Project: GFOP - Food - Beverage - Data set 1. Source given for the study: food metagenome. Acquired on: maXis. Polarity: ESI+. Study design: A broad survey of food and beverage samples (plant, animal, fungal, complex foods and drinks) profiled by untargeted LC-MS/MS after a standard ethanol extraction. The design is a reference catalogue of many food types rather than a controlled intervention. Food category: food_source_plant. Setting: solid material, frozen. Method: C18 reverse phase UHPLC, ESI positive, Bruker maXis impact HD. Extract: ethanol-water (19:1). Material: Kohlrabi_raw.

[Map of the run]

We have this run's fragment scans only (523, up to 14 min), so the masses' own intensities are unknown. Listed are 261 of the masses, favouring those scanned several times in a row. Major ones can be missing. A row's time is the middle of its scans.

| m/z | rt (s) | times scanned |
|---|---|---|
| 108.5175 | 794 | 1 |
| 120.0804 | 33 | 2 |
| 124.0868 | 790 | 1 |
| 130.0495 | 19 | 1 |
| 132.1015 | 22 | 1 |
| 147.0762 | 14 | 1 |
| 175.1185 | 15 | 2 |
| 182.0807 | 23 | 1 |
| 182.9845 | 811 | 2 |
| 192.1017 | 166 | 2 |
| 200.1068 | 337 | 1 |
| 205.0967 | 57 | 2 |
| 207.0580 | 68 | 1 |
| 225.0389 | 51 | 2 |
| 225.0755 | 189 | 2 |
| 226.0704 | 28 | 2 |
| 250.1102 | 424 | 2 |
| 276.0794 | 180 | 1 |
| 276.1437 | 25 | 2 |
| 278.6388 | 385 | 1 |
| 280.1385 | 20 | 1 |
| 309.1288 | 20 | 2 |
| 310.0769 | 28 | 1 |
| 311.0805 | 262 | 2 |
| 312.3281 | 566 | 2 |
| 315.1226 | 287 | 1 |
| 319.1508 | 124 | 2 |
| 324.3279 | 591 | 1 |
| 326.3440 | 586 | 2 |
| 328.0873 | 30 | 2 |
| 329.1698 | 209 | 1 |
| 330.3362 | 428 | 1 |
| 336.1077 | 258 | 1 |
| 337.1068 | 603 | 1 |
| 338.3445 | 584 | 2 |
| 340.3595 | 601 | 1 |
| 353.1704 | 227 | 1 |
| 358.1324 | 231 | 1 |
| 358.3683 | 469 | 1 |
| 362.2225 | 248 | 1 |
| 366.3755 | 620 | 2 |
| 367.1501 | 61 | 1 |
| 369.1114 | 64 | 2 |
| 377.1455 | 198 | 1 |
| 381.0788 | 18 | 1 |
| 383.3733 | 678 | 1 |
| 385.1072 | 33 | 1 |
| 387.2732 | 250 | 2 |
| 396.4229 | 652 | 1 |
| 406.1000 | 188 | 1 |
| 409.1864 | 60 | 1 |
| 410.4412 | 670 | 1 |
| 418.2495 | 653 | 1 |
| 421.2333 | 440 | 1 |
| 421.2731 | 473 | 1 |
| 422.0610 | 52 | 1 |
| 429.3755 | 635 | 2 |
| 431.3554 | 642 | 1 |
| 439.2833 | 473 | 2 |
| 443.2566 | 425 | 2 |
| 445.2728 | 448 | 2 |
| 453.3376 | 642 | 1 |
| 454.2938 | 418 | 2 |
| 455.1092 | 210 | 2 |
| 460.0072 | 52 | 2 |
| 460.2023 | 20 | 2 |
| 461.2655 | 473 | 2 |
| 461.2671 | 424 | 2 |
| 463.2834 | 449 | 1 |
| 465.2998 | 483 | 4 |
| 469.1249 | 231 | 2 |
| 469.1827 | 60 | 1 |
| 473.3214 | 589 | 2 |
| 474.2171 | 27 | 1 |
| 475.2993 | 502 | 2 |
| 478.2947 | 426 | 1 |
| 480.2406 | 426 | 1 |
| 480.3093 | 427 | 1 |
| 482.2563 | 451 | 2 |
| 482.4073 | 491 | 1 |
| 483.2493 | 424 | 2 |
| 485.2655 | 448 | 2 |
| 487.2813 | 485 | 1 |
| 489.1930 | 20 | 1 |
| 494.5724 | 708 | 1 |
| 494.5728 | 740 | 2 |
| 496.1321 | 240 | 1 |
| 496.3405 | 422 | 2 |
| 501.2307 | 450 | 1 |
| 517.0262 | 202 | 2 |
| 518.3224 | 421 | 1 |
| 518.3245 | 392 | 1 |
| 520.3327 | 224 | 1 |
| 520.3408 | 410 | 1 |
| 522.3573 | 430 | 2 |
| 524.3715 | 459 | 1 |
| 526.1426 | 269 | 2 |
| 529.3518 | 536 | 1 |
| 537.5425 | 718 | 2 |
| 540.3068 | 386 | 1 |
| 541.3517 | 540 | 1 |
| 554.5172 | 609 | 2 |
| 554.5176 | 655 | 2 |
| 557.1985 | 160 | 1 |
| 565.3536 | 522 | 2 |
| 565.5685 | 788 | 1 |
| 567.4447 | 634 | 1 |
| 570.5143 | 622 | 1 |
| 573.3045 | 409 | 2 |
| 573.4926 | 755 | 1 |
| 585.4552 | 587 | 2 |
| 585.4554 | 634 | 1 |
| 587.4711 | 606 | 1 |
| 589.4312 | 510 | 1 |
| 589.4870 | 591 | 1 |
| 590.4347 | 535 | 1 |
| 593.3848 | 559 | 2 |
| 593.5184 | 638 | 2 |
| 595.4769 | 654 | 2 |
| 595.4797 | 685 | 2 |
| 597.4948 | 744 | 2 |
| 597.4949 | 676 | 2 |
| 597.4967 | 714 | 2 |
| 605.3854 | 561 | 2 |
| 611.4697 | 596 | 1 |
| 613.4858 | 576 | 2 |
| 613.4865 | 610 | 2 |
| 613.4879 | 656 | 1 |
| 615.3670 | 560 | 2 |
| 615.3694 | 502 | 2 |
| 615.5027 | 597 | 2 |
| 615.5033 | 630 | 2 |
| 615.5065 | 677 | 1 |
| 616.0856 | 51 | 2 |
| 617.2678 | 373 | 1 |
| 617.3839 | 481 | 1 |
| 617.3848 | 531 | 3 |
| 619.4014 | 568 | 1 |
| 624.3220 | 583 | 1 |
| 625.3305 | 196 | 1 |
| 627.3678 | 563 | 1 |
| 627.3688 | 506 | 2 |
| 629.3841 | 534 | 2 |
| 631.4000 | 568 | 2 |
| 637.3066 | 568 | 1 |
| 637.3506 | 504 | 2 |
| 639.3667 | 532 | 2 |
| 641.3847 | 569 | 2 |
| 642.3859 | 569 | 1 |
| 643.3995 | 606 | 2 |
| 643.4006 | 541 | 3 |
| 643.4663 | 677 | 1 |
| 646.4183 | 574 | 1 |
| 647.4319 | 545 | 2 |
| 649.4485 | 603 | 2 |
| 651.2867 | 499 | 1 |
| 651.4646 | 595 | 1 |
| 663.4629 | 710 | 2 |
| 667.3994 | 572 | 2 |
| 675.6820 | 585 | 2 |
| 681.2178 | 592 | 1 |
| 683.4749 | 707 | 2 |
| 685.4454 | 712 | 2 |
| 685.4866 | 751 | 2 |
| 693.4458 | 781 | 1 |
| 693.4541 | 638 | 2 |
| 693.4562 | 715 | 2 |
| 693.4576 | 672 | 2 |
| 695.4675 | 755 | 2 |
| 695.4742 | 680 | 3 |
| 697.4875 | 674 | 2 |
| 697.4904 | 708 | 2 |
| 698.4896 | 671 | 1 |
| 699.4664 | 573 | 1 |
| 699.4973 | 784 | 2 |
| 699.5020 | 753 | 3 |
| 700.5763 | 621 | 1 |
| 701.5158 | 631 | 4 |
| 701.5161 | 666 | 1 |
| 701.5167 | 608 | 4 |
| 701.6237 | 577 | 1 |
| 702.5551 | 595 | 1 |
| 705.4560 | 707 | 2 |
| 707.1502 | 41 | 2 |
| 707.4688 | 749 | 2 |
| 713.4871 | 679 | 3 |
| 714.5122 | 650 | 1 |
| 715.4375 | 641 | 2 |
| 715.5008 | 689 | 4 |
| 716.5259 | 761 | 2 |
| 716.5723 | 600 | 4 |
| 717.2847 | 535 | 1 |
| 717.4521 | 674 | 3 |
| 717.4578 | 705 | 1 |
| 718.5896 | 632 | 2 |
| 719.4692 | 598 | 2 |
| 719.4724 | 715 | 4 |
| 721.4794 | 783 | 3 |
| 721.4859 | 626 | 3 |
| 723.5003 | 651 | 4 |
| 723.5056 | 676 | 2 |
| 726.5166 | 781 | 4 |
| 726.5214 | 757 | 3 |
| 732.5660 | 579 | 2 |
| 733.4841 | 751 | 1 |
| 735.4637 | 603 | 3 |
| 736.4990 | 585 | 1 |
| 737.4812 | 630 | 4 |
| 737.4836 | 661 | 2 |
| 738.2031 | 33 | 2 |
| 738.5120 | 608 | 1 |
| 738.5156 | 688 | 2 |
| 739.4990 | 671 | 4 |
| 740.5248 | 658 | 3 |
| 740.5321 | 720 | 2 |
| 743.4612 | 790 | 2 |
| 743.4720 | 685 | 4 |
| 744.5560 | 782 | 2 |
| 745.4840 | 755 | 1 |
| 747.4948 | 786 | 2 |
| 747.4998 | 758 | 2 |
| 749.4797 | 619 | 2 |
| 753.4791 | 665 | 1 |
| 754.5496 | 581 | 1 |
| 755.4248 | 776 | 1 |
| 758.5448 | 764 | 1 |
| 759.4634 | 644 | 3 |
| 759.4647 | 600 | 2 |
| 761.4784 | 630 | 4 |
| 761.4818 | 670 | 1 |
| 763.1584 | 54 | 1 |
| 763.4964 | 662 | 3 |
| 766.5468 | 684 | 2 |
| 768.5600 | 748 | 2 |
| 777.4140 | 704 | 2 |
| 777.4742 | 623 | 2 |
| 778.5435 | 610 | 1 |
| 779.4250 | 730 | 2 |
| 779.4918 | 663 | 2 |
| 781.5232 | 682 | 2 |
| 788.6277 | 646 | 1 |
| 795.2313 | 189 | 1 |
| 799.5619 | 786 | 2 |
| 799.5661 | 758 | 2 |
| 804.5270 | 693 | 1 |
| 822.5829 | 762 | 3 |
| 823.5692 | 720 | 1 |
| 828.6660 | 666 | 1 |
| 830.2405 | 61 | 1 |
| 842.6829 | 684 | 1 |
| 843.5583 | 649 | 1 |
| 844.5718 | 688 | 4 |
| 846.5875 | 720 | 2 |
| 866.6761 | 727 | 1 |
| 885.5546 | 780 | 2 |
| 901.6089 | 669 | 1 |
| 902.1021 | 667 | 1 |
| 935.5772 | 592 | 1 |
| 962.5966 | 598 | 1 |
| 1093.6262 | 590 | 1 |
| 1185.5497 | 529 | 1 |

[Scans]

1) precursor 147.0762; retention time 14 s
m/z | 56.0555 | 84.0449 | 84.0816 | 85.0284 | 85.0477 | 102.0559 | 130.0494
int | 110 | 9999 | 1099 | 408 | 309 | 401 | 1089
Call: Neutral formula C5H10N2O3 ([M+H]+); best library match Glutamine, SMILES N=C(O)CCC(N)C(=O)O.
Peaks: 130.0494 = C5H8NO3+ loss of NH3 | 102.0559 = C4H8NO2+ loss of CH3NO | 85.0284 = C4H5O2+ loss of CH6N2O | 84.0449 = C4H6NO+ loss of CH5NO2

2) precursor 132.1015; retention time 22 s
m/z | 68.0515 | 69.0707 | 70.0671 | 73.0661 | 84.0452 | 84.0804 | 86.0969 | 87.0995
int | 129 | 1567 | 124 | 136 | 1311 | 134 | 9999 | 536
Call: Tentatively Leucine, CC(C)CC(N)C(=O)O or a related isomer (C6H13NO2, [M+H]+). (p = 0.63).
Peaks: 86.0969 = C5H12N+ loss of CH2O2 | 84.0452 = C4H6NO+ | 69.0707 = C5H9+ loss of CH5NO2

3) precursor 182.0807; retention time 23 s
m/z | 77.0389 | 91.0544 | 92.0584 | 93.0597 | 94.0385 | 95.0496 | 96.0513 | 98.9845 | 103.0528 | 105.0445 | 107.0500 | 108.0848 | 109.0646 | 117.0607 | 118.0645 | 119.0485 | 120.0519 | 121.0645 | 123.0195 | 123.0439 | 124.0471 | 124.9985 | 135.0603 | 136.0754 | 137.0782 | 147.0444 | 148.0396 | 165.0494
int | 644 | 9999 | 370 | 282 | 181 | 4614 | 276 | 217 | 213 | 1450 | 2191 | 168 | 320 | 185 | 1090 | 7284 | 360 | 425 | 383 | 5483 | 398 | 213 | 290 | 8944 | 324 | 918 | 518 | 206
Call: C9H11NO3, seen as [M+H]+. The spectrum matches Tyrosine, NC(Cc1ccc(O)cc1)C(=O)O (MSI level 2).
Peaks: 147.0444 = C9H7O2+ loss of H2O + NH3 | 136.0754 = C8H10NO+ tyrosine immonium | 123.0439 = C7H7O2+ loss of C2H5NO | 121.0645 = C8H9O+ loss of CH3NO2 | 119.0485 = C8H7O+ loss of CH5NO2 | 118.0645 = C8H8N+ loss of CH2O2 + H2O | 109.0646 = C7H9O+ (*Cc1ccc(O)cc1) | 107.0500 = C7H7O+ hydroxybenzyl | 95.0496 = C6H7O+ (*c1ccc(O)cc1) | 91.0544 = C7H7+ benzyl/tropylium | 77.0389 = C6H5+ phenyl

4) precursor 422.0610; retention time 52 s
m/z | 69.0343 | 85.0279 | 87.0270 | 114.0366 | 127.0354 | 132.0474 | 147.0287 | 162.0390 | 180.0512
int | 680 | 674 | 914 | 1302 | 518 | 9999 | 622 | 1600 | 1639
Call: [M+H]+ of C12H23NO9S3, probably 4-Methylthiobutyl glucosinolate, CSCCCCC(=NOS(=O)(=O)O)SC1OC(CO)C(O)C(O)C1O. (p = 0.78).
Structure candidates for C12H23NO9S3 [M+H]+, most likely first: 4-Methylthiobutyl glucosinolate, CSCCCCC(=NOS(=O)(=O)O)SC1OC(CO)C(O)C(O)C1O: 0.78 | something else: 0.22
Peaks: 162.0390 = C5H8NO5+ | 132.0474 = C5H10NOS+ | 114.0366 = C5H8NS+ | 87.0270 = C4H7S+ | 85.0279 = C4H5O2+ | 69.0343 = C4H5O+

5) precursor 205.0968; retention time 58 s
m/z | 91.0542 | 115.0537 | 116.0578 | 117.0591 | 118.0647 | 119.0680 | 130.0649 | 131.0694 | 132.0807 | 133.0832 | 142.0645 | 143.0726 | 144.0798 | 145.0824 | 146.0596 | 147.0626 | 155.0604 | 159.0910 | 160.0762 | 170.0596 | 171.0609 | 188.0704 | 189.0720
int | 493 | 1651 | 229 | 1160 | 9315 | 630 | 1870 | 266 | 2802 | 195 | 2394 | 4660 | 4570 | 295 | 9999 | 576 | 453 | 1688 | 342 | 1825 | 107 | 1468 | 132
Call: [M+H]+, C11H12N2O2, NC(Cc1c[nH]c2ccccc12)C(=O)O, Tryptophan [level 2].
Peaks: 188.0704 = C11H10NO2+ loss of NH3 | 170.0596 = C11H8NO+ loss of H2O + NH3 | 159.0910 = C10H11N2+ tryptophan immonium | 146.0596 = C9H8NO+ loss of C2H5NO | 144.0798 = C10H10N+ loss of CH3NO2 | 143.0726 = C10H9N+• | 142.0645 = C10H8N+ loss of CH5NO2 | 132.0807 = C9H10N+ (*Cc1c[nH]c2ccccc12) | 130.0649 = C9H8N+ indolylmethyl (quinolinium) | 118.0647 = C8H8N+ (*c1c[nH]c2ccccc12) | 115.0537 = C9H7+ loss of C2H6N2O2 | 91.0542 = C7H7+

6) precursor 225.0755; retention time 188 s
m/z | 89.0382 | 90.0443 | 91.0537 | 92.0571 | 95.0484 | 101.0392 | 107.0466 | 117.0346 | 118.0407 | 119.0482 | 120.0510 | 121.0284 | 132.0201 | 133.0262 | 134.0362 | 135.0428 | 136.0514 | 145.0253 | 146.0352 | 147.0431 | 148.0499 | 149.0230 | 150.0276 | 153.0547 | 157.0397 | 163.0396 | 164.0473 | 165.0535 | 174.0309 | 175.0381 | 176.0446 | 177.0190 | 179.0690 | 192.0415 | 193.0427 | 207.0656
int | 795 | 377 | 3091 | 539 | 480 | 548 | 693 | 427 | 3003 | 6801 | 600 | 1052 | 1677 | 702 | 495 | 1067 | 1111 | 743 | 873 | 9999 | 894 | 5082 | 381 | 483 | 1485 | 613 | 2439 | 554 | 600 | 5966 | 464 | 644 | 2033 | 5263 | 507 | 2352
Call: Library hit: Sinapic acid; C11H12O5; [M+H]+; COc1cc(C=CC(=O)O)cc(OC)c1O.
Peaks: 207.0656 = C11H11O4+ loss of H2O | 192.0415 = C10H8O4+• | 179.0690 = C10H11O3+ loss of CH2O2 | 177.0190 = C9H5O4+ | 175.0381 = C10H7O3+ | 164.0473 = C9H8O3+• | 163.0396 = C9H7O3+ caffeoyl acylium | 153.0547 = C8H9O3+ (*c1cc(OC)c(O)c(OC)c1) | 149.0230 = C8H5O3+ loss of C3H8O2 | 147.0431 = C9H7O2+ coumaroyl acylium | 121.0284 = C7H5O2+ | 119.0482 = C8H7O+ | 118.0407 = C8H6O+• | 101.0392 = C8H5+ | 95.0484 = C6H7O+ | 91.0537 = C7H7+ benzyl/tropylium | 89.0382 = C7H5+

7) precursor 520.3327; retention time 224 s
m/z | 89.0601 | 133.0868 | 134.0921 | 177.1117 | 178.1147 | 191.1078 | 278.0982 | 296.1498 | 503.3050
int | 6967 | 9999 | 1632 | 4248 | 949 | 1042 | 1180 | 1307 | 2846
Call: Tentative: undecaethylene glycol (C22H46O12, [M+NH4]+), OCCOCCOCCOCCOCCOCCOCCOCCOCCOCCOCCO, or a close isomer.
Peaks: 503.3050 = C22H47O12+ loss of NH3 | 177.1117 = C8H17O4+ | 133.0868 = C6H13O3+ | 89.0601 = C4H9O2+

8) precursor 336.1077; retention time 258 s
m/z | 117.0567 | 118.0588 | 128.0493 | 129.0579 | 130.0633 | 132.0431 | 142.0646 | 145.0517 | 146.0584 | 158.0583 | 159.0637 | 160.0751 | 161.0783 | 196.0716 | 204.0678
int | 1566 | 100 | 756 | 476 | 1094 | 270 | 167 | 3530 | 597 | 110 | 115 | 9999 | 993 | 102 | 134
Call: Tentatively COn1cc(CC2(O)C(=O)OC3C(O)COC32O)c2ccccc21 or a related isomer (C16H17NO7, [M+H]+). (p = 0.53).
Peaks: 160.0751 = C10H10NO+ | 145.0517 = C9H7NO+• | 128.0493 = C9H6N+ | 117.0567 = C8H7N+•

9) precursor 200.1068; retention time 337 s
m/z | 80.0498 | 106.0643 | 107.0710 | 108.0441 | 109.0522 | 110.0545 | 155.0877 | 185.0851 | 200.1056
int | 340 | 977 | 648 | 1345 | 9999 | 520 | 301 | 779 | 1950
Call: Tentatively 3-(4-methylanilino)phenol, Cc1ccc(Nc2cccc(O)c2)cc1 or a related isomer (C13H13NO, [M+H]+). (p = 0.51). Likely class: Benzene and substituted derivatives.
Peaks: 200.1056 = C13H14NO+ precursor | 109.0522 = C6H7NO+• | 108.0441 = C6H6NO+ loss of C7H8 | 106.0643 = C7H8N+ loss of C6H6O

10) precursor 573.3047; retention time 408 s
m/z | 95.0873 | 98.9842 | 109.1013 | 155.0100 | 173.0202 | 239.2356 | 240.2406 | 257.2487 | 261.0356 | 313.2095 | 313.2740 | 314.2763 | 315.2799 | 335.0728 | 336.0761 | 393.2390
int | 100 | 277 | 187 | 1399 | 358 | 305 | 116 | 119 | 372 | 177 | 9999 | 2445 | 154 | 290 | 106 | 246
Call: Likely the lipid LPI 16:0 (C25H49O12P, [M+H]+). (p = 0.90).
Peaks: 313.2740 = C19H37O3+ | 155.0100 = C3H8O5P+

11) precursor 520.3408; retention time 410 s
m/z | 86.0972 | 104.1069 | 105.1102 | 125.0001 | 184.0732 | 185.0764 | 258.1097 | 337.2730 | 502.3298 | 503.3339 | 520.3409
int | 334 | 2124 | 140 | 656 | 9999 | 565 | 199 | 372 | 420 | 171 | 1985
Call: [M+H]+ of LPC 18:2, C26H50NO7P (rule-based lipid annotation).
Peaks: 520.3409 = C26H51NO7P+ precursor | 502.3298 = C26H49NO6P+ loss of H2O | 184.0732 = C5H15NO4P+ | 125.0001 = C2H6O4P+ | 104.1069 = C5H14NO+

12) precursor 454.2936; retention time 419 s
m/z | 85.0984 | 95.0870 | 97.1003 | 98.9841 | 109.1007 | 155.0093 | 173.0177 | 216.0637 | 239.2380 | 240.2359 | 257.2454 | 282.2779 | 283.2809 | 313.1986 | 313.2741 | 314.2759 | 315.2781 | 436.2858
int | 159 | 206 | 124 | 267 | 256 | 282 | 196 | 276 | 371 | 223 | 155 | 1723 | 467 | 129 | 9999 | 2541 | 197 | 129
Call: LPE 16:0, C21H44NO7P, [M+H]+; lysophosphatidylethanolamine by its class-specific fragments.
Peaks: 313.2741 = C19H37O3+ | 282.2779 = C18H36NO+

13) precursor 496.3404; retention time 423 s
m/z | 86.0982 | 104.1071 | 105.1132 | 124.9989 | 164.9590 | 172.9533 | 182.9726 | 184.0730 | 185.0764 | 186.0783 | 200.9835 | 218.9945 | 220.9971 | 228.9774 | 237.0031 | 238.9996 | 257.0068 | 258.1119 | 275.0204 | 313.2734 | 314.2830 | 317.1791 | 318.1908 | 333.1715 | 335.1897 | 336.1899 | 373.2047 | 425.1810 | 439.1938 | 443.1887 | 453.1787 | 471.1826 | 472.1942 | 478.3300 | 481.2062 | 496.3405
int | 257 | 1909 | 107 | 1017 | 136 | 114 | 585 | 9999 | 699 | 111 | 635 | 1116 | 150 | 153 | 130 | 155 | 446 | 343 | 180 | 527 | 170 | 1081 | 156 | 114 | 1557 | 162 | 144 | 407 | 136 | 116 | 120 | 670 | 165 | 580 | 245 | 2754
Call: Lipid: LPC 16:0 (C24H50NO7P, [M+H]+). The spectrum gives chain length, not branching or attachment site.
Peaks: 496.3405 = C24H51NO7P+ precursor | 478.3300 = C24H49NO6P+ loss of H2O | 313.2734 = C19H37O3+ | 184.0730 = C5H15NO4P+ | 124.9989 = C2H6O4P+ | 104.1071 = C5H14NO+

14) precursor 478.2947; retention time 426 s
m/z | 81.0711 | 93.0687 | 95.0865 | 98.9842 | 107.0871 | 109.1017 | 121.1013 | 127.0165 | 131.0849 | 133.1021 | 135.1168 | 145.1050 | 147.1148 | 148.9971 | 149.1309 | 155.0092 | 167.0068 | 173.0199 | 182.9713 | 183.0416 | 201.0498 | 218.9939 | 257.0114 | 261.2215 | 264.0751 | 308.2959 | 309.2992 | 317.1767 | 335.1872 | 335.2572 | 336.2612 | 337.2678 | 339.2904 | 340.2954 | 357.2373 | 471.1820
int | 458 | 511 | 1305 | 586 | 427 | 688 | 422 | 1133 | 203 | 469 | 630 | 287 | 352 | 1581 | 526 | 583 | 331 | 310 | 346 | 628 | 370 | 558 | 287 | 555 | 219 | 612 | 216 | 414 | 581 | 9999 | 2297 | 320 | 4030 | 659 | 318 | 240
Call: Tentatively CCC=CCC=CCC=CCCCCCCCC(=O)OCC(O)COP(=O)(O)OCC or a related isomer (C23H41O7P, [M+NH4]+). (p = 0.54).
Peaks: 339.2904 = C21H39O3+ | 335.2572 = C21H35O3+ | 308.2959 = C20H38NO+ | 261.2215 = C18H29O+ | 183.0416 = C5H12O5P+ | 135.1168 = C10H15+ | 133.1021 = C10H13+ | 127.0165 = C2H8O4P+ | 121.1013 = C9H13+ | 109.1017 = C8H13+ | 98.9842 = H4O4P+ | 95.0865 = C7H11+

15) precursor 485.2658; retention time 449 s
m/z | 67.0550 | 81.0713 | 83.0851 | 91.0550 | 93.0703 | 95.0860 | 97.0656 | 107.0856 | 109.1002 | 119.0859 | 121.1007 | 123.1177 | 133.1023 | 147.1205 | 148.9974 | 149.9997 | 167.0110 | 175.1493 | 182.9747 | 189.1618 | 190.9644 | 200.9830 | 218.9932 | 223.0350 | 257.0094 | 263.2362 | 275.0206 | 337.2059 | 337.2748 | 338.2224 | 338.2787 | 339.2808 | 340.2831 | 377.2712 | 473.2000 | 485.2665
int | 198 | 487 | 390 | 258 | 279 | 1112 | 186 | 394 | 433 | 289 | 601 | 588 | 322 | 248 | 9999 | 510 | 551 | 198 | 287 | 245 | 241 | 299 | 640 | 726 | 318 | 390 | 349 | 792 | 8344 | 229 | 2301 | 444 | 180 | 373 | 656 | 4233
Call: Tentatively CCCCCC=CCC=CCCCCCCCC(=O)OCC(O)COP(=O)(O)OCC or a related isomer (C23H43O7P, [M+Na]+). (p = 0.52).
Structure candidates for C23H43O7P [M+Na]+, most likely first: CCCCCC=CCC=CCCCCCCCC(=O)OCC(O)COP(=O)(O)OCC: 0.35 | CCCCCC=CCC=CCCCCCCCC(=O)OCC(O)COP(=O)(OC)OC (in silico): 0.07 | something else: 0.58
Peaks: 485.2665 = C23H43NaO7P+ precursor | 337.2748 = C21H37O3+ | 148.9974 = C2H7NaO4P+ | 123.1177 = C9H15+ | 121.1007 = C9H13+ | 109.1002 = C8H13+ | 95.0860 = C7H11+

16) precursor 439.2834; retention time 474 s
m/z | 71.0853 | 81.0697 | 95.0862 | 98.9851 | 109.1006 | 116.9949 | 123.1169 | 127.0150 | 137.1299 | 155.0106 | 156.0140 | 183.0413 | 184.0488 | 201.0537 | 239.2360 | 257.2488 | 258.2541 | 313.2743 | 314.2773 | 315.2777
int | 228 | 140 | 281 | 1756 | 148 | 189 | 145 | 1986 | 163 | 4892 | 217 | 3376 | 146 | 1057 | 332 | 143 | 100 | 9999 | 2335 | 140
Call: Tentatively CCCCCCCCCCCCCCCC(=O)OCC(O)COP(=O)(O)OCC or a related isomer (C21H43O7P, [M+H]+). (p = 0.69).
Peaks: 313.2743 = C19H37O3+ | 183.0413 = C5H12O5P+ | 155.0106 = C3H8O5P+ | 127.0150 = C2H8O4P+ | 98.9851 = H4O4P+

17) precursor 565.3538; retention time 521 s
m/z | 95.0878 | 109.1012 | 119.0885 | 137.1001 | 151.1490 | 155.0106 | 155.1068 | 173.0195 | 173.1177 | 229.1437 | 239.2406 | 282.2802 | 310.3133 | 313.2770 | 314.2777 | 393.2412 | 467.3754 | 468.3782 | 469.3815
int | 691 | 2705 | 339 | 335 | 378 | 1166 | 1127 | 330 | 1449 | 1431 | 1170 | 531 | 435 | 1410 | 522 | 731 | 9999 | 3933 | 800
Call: Likely the lipid PA 25:1;O (C28H53O9P, [M+H]+). (p = 0.78).
Peaks: 467.3754 = C28H51O5+ loss of H3PO4 | 393.2412 = C19H38O6P+ | 229.1437 = C12H21O4+ | 173.1177 = C9H17O3+ | 155.1068 = C9H15O2+ | 155.0106 = C3H8O5P+ | 109.1012 = C8H13+

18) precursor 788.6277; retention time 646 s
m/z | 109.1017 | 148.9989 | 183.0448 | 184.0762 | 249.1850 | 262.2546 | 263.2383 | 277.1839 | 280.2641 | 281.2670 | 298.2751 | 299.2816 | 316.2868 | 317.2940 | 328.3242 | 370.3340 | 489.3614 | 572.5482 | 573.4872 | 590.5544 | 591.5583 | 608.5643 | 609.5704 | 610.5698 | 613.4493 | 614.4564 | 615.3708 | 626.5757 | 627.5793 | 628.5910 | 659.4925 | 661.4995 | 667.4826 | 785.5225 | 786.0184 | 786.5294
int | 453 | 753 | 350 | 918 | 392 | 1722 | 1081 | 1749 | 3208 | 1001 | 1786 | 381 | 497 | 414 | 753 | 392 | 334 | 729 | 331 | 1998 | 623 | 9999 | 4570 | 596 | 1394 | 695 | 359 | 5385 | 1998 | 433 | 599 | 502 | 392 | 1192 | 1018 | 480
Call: Tentatively the lipid HexCer 38:1;O4 (C44H85NO10, [M+H]+). (p = 0.61).
Peaks: 628.5910 = C38H78NO5+ | 626.5757 = C38H76NO5+ | 608.5643 = C38H74NO4+ | 590.5544 = C38H72NO3+ | 298.2751 = C18H36NO2+ | 280.2641 = C18H34NO+ | 277.1839 = C20H23N+• | 263.2383 = C18H31O+ | 184.0762 = C12H10NO+ | 109.1017 = C8H13+

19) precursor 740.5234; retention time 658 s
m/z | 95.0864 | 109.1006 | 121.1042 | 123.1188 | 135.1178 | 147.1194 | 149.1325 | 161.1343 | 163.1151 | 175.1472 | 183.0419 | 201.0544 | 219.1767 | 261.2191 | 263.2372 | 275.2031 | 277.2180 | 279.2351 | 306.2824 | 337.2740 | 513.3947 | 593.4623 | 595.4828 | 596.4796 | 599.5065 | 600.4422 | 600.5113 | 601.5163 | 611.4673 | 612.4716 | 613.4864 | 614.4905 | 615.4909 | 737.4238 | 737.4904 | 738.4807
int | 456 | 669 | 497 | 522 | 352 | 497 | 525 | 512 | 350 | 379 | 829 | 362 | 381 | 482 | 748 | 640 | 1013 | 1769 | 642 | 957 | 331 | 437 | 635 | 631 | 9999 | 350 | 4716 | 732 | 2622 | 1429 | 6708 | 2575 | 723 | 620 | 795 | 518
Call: [M+H]+ of PE 36:4, C41H74NO8P (rule-based lipid annotation). Sum composition; the individual chains are not resolved.
Peaks: 613.4864 = C39H65O5+ | 599.5065 = C39H67O4+ | 596.4796 = C35H67NO4P+ | 595.4828 = C36H68O4P+ | 337.2740 = C21H37O3+ | 263.2372 = C18H31O+ | 183.0419 = C5H12O5P+ | 149.1325 = C11H17+ | 109.1006 = C8H13+ | 95.0864 = C7H11+

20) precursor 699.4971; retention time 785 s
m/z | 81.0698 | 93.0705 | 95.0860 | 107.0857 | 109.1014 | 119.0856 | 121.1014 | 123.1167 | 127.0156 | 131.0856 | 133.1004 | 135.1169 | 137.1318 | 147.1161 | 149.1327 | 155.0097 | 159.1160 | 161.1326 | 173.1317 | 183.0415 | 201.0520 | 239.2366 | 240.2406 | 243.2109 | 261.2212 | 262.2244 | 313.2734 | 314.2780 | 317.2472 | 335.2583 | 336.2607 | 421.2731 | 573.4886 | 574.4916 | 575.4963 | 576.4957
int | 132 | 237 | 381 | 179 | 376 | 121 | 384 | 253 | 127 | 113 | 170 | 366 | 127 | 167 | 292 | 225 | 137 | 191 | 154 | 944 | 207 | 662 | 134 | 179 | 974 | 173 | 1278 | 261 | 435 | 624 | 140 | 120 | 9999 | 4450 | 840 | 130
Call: Tentatively CCC=CCC=CCC=CCCCCCCCC(=O)OC(COC(=O)CCCCCCCCCCCCCCC)COP(=O)(O)OCC or a related isomer (C39H71O8P, [M+H]+). (p = 0.68).
Peaks: 573.4886 = C37H65O4+ | 335.2583 = C21H35O3+ | 317.2472 = C21H33O2+ | 313.2734 = C19H37O3+ | 261.2212 = C18H29O+ | 239.2366 = C16H31O+ | 183.0415 = C5H12O5P+

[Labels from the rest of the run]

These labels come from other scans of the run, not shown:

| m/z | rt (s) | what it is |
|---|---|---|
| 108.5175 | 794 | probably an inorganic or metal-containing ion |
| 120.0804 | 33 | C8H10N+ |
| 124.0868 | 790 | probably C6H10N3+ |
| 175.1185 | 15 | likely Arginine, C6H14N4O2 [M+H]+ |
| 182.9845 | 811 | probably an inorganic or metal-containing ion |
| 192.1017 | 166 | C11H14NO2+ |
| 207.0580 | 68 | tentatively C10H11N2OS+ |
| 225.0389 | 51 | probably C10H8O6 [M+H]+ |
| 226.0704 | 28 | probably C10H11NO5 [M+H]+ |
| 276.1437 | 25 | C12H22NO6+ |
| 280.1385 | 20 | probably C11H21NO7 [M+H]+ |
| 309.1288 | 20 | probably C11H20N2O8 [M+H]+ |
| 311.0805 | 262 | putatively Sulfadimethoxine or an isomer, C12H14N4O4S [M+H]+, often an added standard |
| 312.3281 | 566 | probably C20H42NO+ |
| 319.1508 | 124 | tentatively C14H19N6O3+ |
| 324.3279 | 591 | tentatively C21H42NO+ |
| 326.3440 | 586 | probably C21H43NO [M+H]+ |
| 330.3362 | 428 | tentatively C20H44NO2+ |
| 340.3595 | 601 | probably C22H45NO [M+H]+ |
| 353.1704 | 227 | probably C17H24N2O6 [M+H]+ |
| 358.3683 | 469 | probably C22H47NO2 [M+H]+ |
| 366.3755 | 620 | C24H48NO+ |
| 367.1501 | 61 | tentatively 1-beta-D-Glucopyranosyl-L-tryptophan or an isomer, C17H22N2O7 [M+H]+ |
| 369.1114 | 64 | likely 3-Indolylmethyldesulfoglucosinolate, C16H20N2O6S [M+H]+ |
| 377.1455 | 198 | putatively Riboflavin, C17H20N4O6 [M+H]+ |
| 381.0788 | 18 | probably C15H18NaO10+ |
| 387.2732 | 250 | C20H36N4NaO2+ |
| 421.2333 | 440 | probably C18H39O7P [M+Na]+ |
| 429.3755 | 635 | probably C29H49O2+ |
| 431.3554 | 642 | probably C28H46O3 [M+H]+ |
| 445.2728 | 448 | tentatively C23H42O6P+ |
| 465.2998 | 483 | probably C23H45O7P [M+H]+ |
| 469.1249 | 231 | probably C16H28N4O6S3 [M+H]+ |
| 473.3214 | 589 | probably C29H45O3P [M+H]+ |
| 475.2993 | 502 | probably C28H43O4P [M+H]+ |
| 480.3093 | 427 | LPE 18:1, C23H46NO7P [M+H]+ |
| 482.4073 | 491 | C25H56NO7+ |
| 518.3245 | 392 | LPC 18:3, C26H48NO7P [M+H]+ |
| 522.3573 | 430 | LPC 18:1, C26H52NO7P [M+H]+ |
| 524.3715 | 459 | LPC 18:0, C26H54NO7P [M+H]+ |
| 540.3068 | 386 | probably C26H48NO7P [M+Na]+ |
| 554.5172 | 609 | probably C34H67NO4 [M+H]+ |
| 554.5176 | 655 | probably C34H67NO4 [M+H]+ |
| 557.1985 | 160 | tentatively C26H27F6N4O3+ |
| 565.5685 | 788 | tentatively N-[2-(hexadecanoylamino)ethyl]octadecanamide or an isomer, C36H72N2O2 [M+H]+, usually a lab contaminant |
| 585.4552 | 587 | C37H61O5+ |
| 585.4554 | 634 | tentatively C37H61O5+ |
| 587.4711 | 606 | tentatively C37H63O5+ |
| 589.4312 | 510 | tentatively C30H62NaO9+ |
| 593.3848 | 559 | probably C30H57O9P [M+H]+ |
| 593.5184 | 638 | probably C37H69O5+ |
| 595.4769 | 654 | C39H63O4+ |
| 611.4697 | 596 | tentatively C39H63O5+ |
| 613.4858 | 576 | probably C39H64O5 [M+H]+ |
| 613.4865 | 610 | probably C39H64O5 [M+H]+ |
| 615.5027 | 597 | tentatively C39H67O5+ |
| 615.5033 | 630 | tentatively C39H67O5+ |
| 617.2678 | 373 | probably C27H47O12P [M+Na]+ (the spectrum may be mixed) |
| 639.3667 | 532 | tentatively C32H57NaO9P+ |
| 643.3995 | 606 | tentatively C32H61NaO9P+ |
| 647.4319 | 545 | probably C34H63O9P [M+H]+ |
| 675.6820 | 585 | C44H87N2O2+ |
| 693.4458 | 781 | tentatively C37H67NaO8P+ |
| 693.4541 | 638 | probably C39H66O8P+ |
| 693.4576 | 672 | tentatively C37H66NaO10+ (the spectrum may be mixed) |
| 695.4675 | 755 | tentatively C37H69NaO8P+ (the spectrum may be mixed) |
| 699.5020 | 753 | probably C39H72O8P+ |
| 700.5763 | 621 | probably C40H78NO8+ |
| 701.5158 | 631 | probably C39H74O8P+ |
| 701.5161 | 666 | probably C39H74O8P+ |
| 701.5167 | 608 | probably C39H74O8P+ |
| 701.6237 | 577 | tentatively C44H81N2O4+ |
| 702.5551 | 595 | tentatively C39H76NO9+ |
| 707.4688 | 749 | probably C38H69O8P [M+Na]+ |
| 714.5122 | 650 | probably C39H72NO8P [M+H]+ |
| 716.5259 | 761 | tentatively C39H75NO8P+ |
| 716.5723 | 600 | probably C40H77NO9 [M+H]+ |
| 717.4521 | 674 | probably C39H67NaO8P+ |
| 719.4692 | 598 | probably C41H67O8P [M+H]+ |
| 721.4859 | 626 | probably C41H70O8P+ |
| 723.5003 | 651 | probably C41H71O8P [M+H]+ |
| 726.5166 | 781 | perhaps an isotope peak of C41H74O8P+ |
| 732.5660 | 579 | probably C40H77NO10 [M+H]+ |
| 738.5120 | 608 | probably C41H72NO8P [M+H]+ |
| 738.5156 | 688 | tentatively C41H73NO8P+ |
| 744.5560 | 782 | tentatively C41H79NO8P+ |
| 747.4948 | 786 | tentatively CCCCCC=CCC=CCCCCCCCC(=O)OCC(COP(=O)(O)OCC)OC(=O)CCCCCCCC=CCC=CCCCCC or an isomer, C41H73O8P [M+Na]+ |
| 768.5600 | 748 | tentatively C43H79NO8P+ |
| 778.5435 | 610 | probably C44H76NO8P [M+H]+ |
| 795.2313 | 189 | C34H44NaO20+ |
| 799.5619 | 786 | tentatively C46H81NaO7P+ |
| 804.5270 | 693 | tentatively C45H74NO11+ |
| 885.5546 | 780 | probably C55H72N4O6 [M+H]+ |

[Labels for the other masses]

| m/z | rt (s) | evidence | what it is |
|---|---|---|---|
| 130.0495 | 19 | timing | probably [M+H-NH3]+ of the molecule that gives 147.0762 (putatively Glutamine) |
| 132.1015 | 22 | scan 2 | tentatively Leucine or an isomer, C6H13NO2 [M+H]+ |
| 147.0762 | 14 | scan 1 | putatively Glutamine, C5H10N2O3 [M+H]+ |
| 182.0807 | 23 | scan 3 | putatively Tyrosine, C9H11NO3 [M+H]+ |
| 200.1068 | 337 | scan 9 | tentatively 3-(4-methylanilino)phenol or an isomer, C13H13NO [M+H]+ |
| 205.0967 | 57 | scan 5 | putatively Tryptophan, C11H12N2O2 [M+H]+ |
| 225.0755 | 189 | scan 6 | putatively Sinapic acid, C11H12O5 [M+H]+ |
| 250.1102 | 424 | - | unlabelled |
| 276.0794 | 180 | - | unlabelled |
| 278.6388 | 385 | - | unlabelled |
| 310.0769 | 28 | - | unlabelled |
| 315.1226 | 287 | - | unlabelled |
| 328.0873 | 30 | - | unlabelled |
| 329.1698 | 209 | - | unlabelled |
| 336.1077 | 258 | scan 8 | tentatively COn1cc(CC2(O)C(=O)OC3C(O)COC32O)c2ccccc21 or an isomer, C16H17NO7 [M+H]+ |
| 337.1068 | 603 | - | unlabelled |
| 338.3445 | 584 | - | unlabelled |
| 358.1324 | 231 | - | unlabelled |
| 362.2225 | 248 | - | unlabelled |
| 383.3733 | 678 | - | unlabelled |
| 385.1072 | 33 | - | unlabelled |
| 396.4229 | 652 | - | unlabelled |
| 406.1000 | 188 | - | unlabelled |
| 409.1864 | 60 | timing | probably [2M+H]+ of the molecule that gives 205.0967 (putatively Tryptophan) |
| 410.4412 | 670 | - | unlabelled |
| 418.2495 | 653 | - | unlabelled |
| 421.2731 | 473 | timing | probably [M+H-H2O]+ of the molecule that gives 439.2833 (tentatively CCCCCCCCCCCCCCCC(=O)OCC(O)COP(=O)(O)OCC or an isomer) |
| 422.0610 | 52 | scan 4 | likely 4-Methylthiobutyl glucosinolate, C12H23NO9S3 [M+H]+ |
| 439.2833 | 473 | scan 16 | tentatively CCCCCCCCCCCCCCCC(=O)OCC(O)COP(=O)(O)OCC or an isomer, C21H43O7P [M+H]+ |
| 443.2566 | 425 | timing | probably [M+H-H2O]+ of the molecule that gives 478.2947 (tentatively CCC=CCC=CCC=CCCCCCCCC(=O)OCC(O)COP(=O)(O)OCC or an isomer) |
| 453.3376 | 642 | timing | probably [M+Na]+ of the molecule that gives 431.3554 (C28H46O3) |
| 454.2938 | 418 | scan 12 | LPE 16:0, C21H44NO7P [M+H]+ |
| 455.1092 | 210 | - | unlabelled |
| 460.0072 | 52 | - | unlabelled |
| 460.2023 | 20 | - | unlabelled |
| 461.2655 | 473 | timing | probably [M+Na]+ of the molecule that gives 439.2833 (tentatively CCCCCCCCCCCCCCCC(=O)OCC(O)COP(=O)(O)OCC or an isomer) |
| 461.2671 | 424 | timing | probably [M+H]+ of the molecule that gives 478.2947 (tentatively CCC=CCC=CCC=CCCCCCCCC(=O)OCC(O)COP(=O)(O)OCC or an isomer) |
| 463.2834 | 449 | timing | probably [M+H]+ of the molecule that gives 485.2655 (tentatively CCCCCC=CCC=CCCCCCCCC(=O)OCC(O)COP(=O)(O)OCC or an isomer) |
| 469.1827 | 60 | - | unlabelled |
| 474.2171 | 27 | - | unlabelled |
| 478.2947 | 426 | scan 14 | tentatively CCC=CCC=CCC=CCCCCCCCC(=O)OCC(O)COP(=O)(O)OCC or an isomer, C23H41O7P [M+NH4]+ |
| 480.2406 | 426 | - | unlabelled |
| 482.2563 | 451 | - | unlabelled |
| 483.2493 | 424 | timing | probably [M+Na]+ of the molecule that gives 478.2947 (tentatively CCC=CCC=CCC=CCCCCCCCC(=O)OCC(O)COP(=O)(O)OCC or an isomer) |
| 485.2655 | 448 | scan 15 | tentatively CCCCCC=CCC=CCCCCCCCC(=O)OCC(O)COP(=O)(O)OCC or an isomer, C23H43O7P [M+Na]+ |
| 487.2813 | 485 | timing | probably [M+Na]+ of the molecule that gives 465.2998 (C23H45O7P) |
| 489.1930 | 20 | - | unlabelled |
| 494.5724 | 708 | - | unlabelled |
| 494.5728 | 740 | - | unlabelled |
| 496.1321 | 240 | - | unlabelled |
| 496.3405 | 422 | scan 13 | LPC 16:0, C24H50NO7P [M+H]+ |
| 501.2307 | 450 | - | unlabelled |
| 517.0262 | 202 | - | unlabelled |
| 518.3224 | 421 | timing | probably [M+Na]+ of the molecule that gives 496.3405 (LPC 16:0) |
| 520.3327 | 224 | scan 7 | tentatively undecaethylene glycol or an isomer, C22H46O12 [M+NH4]+, usually a lab contaminant |
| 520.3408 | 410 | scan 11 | LPC 18:2, C26H50NO7P [M+H]+ |
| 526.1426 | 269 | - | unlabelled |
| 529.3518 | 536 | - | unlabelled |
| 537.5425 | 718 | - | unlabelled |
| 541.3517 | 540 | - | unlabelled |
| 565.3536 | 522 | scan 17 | likely PA 25:1;O, C28H53O9P [M+H]+ |
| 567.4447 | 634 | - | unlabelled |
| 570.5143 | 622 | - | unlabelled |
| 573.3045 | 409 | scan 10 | likely LPI 16:0, C25H49O12P [M+H]+ |
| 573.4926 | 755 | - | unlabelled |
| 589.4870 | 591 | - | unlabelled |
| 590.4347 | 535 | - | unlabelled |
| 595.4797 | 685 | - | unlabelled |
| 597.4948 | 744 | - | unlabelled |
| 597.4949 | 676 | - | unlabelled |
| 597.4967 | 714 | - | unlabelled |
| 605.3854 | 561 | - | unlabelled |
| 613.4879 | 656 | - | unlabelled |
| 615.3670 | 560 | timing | probably [M+Na]+ of the molecule that gives 593.3848 (C30H57O9P) |
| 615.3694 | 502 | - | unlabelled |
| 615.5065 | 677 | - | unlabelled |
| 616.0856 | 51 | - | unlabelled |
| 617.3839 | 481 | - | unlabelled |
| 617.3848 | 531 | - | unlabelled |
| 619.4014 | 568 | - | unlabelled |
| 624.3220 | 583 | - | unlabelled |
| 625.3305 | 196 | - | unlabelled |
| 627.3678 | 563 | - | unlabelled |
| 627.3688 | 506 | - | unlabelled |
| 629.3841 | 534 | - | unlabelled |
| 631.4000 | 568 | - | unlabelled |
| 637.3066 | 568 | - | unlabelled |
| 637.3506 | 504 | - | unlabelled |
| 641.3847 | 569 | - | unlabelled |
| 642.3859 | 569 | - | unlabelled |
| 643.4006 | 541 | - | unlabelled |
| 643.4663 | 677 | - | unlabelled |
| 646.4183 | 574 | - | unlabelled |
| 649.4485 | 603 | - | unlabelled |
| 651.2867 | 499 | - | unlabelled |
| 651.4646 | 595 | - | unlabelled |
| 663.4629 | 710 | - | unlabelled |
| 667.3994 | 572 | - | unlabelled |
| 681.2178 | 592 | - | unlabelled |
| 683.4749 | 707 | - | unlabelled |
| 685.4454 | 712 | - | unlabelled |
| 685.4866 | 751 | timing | probably [M+H]+ of the molecule that gives 707.4688 (C38H69O8P) |
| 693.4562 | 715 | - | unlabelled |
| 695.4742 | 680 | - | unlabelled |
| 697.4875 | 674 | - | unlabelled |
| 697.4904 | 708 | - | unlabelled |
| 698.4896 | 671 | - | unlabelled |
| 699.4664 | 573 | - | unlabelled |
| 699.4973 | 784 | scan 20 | tentatively CCC=CCC=CCC=CCCCCCCCC(=O)OC(COC(=O)CCCCCCCCCCCCCCC)COP(=O)(O)OCC or an isomer, C39H71O8P [M+H]+ |
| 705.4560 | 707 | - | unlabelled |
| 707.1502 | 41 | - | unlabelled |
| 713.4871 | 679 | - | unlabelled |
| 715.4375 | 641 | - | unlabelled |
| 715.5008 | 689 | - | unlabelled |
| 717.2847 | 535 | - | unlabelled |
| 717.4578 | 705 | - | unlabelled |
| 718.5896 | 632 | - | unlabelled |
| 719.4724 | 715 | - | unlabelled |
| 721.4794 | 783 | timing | probably [M+Na]+ of the molecule that gives 699.4973 (C39H71O8P) |
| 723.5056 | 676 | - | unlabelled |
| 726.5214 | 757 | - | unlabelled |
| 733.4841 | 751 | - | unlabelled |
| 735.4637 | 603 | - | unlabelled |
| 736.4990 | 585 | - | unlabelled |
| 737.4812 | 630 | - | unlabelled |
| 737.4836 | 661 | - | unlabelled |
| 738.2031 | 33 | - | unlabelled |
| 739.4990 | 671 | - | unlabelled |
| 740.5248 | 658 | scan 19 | PE 36:4, C41H74NO8P [M+H]+ |
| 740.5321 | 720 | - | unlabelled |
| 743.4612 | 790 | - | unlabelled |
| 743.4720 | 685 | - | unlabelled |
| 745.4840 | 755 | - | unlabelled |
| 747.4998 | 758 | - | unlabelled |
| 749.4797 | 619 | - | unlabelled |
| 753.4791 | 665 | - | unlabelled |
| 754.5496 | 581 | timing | probably [M+Na]+ of the molecule that gives 732.5660 (C40H77NO10) |
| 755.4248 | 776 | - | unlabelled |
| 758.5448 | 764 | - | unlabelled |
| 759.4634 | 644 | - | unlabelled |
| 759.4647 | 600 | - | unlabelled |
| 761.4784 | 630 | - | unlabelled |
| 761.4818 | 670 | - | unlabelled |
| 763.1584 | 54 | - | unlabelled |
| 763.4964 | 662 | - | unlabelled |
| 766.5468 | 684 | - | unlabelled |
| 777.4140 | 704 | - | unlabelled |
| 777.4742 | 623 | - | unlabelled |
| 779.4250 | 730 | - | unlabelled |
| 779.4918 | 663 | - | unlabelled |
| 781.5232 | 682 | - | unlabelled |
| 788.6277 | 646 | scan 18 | tentatively HexCer 38:1;O4, C44H85NO10 [M+H]+ |
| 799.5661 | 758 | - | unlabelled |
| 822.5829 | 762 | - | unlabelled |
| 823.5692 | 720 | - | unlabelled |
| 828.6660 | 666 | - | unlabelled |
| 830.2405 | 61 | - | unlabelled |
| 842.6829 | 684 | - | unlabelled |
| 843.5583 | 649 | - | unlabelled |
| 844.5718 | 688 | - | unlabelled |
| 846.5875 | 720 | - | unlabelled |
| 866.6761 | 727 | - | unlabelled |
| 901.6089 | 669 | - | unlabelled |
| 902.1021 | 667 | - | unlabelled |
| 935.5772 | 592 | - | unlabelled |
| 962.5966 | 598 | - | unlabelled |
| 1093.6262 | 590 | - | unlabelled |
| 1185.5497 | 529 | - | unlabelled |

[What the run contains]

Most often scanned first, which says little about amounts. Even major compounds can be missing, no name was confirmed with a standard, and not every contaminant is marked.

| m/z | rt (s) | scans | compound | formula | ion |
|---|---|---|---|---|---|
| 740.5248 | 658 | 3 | PE 36:4 | C41H74NO8P | [M+H]+ |
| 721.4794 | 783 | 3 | tentatively CCC=CCC=CCC=CCCCCCCCC(=O)OC(COC(=O)CCCCCCCCCCCCCCC)COP(=O)(O)OCC or an isomer | C39H71O8P | probably [M+Na]+ |
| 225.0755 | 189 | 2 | putatively Sinapic acid | C11H12O5 | [M+H]+ |
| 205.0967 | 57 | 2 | putatively Tryptophan | C11H12N2O2 | [M+H]+ |
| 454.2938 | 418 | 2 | LPE 16:0 | C21H44NO7P | [M+H]+ |
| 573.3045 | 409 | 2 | likely LPI 16:0 | C25H49O12P | [M+H]+ |
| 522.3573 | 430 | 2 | LPC 18:1 | C26H52NO7P | [M+H]+ |
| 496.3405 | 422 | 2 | LPC 16:0 | C24H50NO7P | [M+H]+ |
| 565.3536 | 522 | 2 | likely PA 25:1;O | C28H53O9P | [M+H]+ |
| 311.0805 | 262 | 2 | putatively Sulfadimethoxine or an isomer, often an added standard | C12H14N4O4S | [M+H]+ |
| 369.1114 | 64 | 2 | likely 3-Indolylmethyldesulfoglucosinolate | C16H20N2O6S | [M+H]+ |
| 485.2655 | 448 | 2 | tentatively CCCCCC=CCC=CCCCCCCCC(=O)OCC(O)COP(=O)(O)OCC or an isomer | C23H43O7P | [M+Na]+ |
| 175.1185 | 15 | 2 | likely Arginine | C6H14N4O2 | [M+H]+ |
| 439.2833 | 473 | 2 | tentatively CCCCCCCCCCCCCCCC(=O)OCC(O)COP(=O)(O)OCC or an isomer | C21H43O7P | [M+H]+ |
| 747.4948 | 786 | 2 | tentatively CCCCCC=CCC=CCCCCCCCC(=O)OCC(COP(=O)(O)OCC)OC(=O)CCCCCCCC=CCC=CCCCCC or an isomer | C41H73O8P | [M+Na]+ |
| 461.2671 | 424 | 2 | tentatively CCC=CCC=CCC=CCCCCCCCC(=O)OCC(O)COP(=O)(O)OCC or an isomer | C23H41O7P | probably [M+H]+ |
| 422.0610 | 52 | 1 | likely 4-Methylthiobutyl glucosinolate | C12H23NO9S3 | [M+H]+ |
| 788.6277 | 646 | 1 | tentatively HexCer 38:1;O4 | C44H85NO10 | [M+H]+ |
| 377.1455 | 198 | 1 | putatively Riboflavin | C17H20N4O6 | [M+H]+ |
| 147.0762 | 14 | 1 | putatively Glutamine | C5H10N2O3 | [M+H]+ |
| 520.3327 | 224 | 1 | tentatively undecaethylene glycol or an isomer, usually a lab contaminant | C22H46O12 | [M+NH4]+ |
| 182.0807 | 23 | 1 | putatively Tyrosine | C9H11NO3 | [M+H]+ |
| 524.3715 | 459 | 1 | LPC 18:0 | C26H54NO7P | [M+H]+ |
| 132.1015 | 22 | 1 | tentatively Leucine or an isomer | C6H13NO2 | [M+H]+ |
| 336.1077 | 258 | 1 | tentatively COn1cc(CC2(O)C(=O)OC3C(O)COC32O)c2ccccc21 or an isomer | C16H17NO7 | [M+H]+ |
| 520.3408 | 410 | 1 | LPC 18:2 | C26H50NO7P | [M+H]+ |
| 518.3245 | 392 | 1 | LPC 18:3 | C26H48NO7P | [M+H]+ |
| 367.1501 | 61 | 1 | tentatively 1-beta-D-Glucopyranosyl-L-tryptophan or an isomer | C17H22N2O7 | [M+H]+ |
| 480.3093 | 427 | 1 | LPE 18:1 | C23H46NO7P | [M+H]+ |
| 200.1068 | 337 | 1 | tentatively 3-(4-methylanilino)phenol or an isomer | C13H13NO | [M+H]+ |
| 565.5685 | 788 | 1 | tentatively N-[2-(hexadecanoylamino)ethyl]octadecanamide or an isomer, usually a lab contaminant | C36H72N2O2 | [M+H]+ |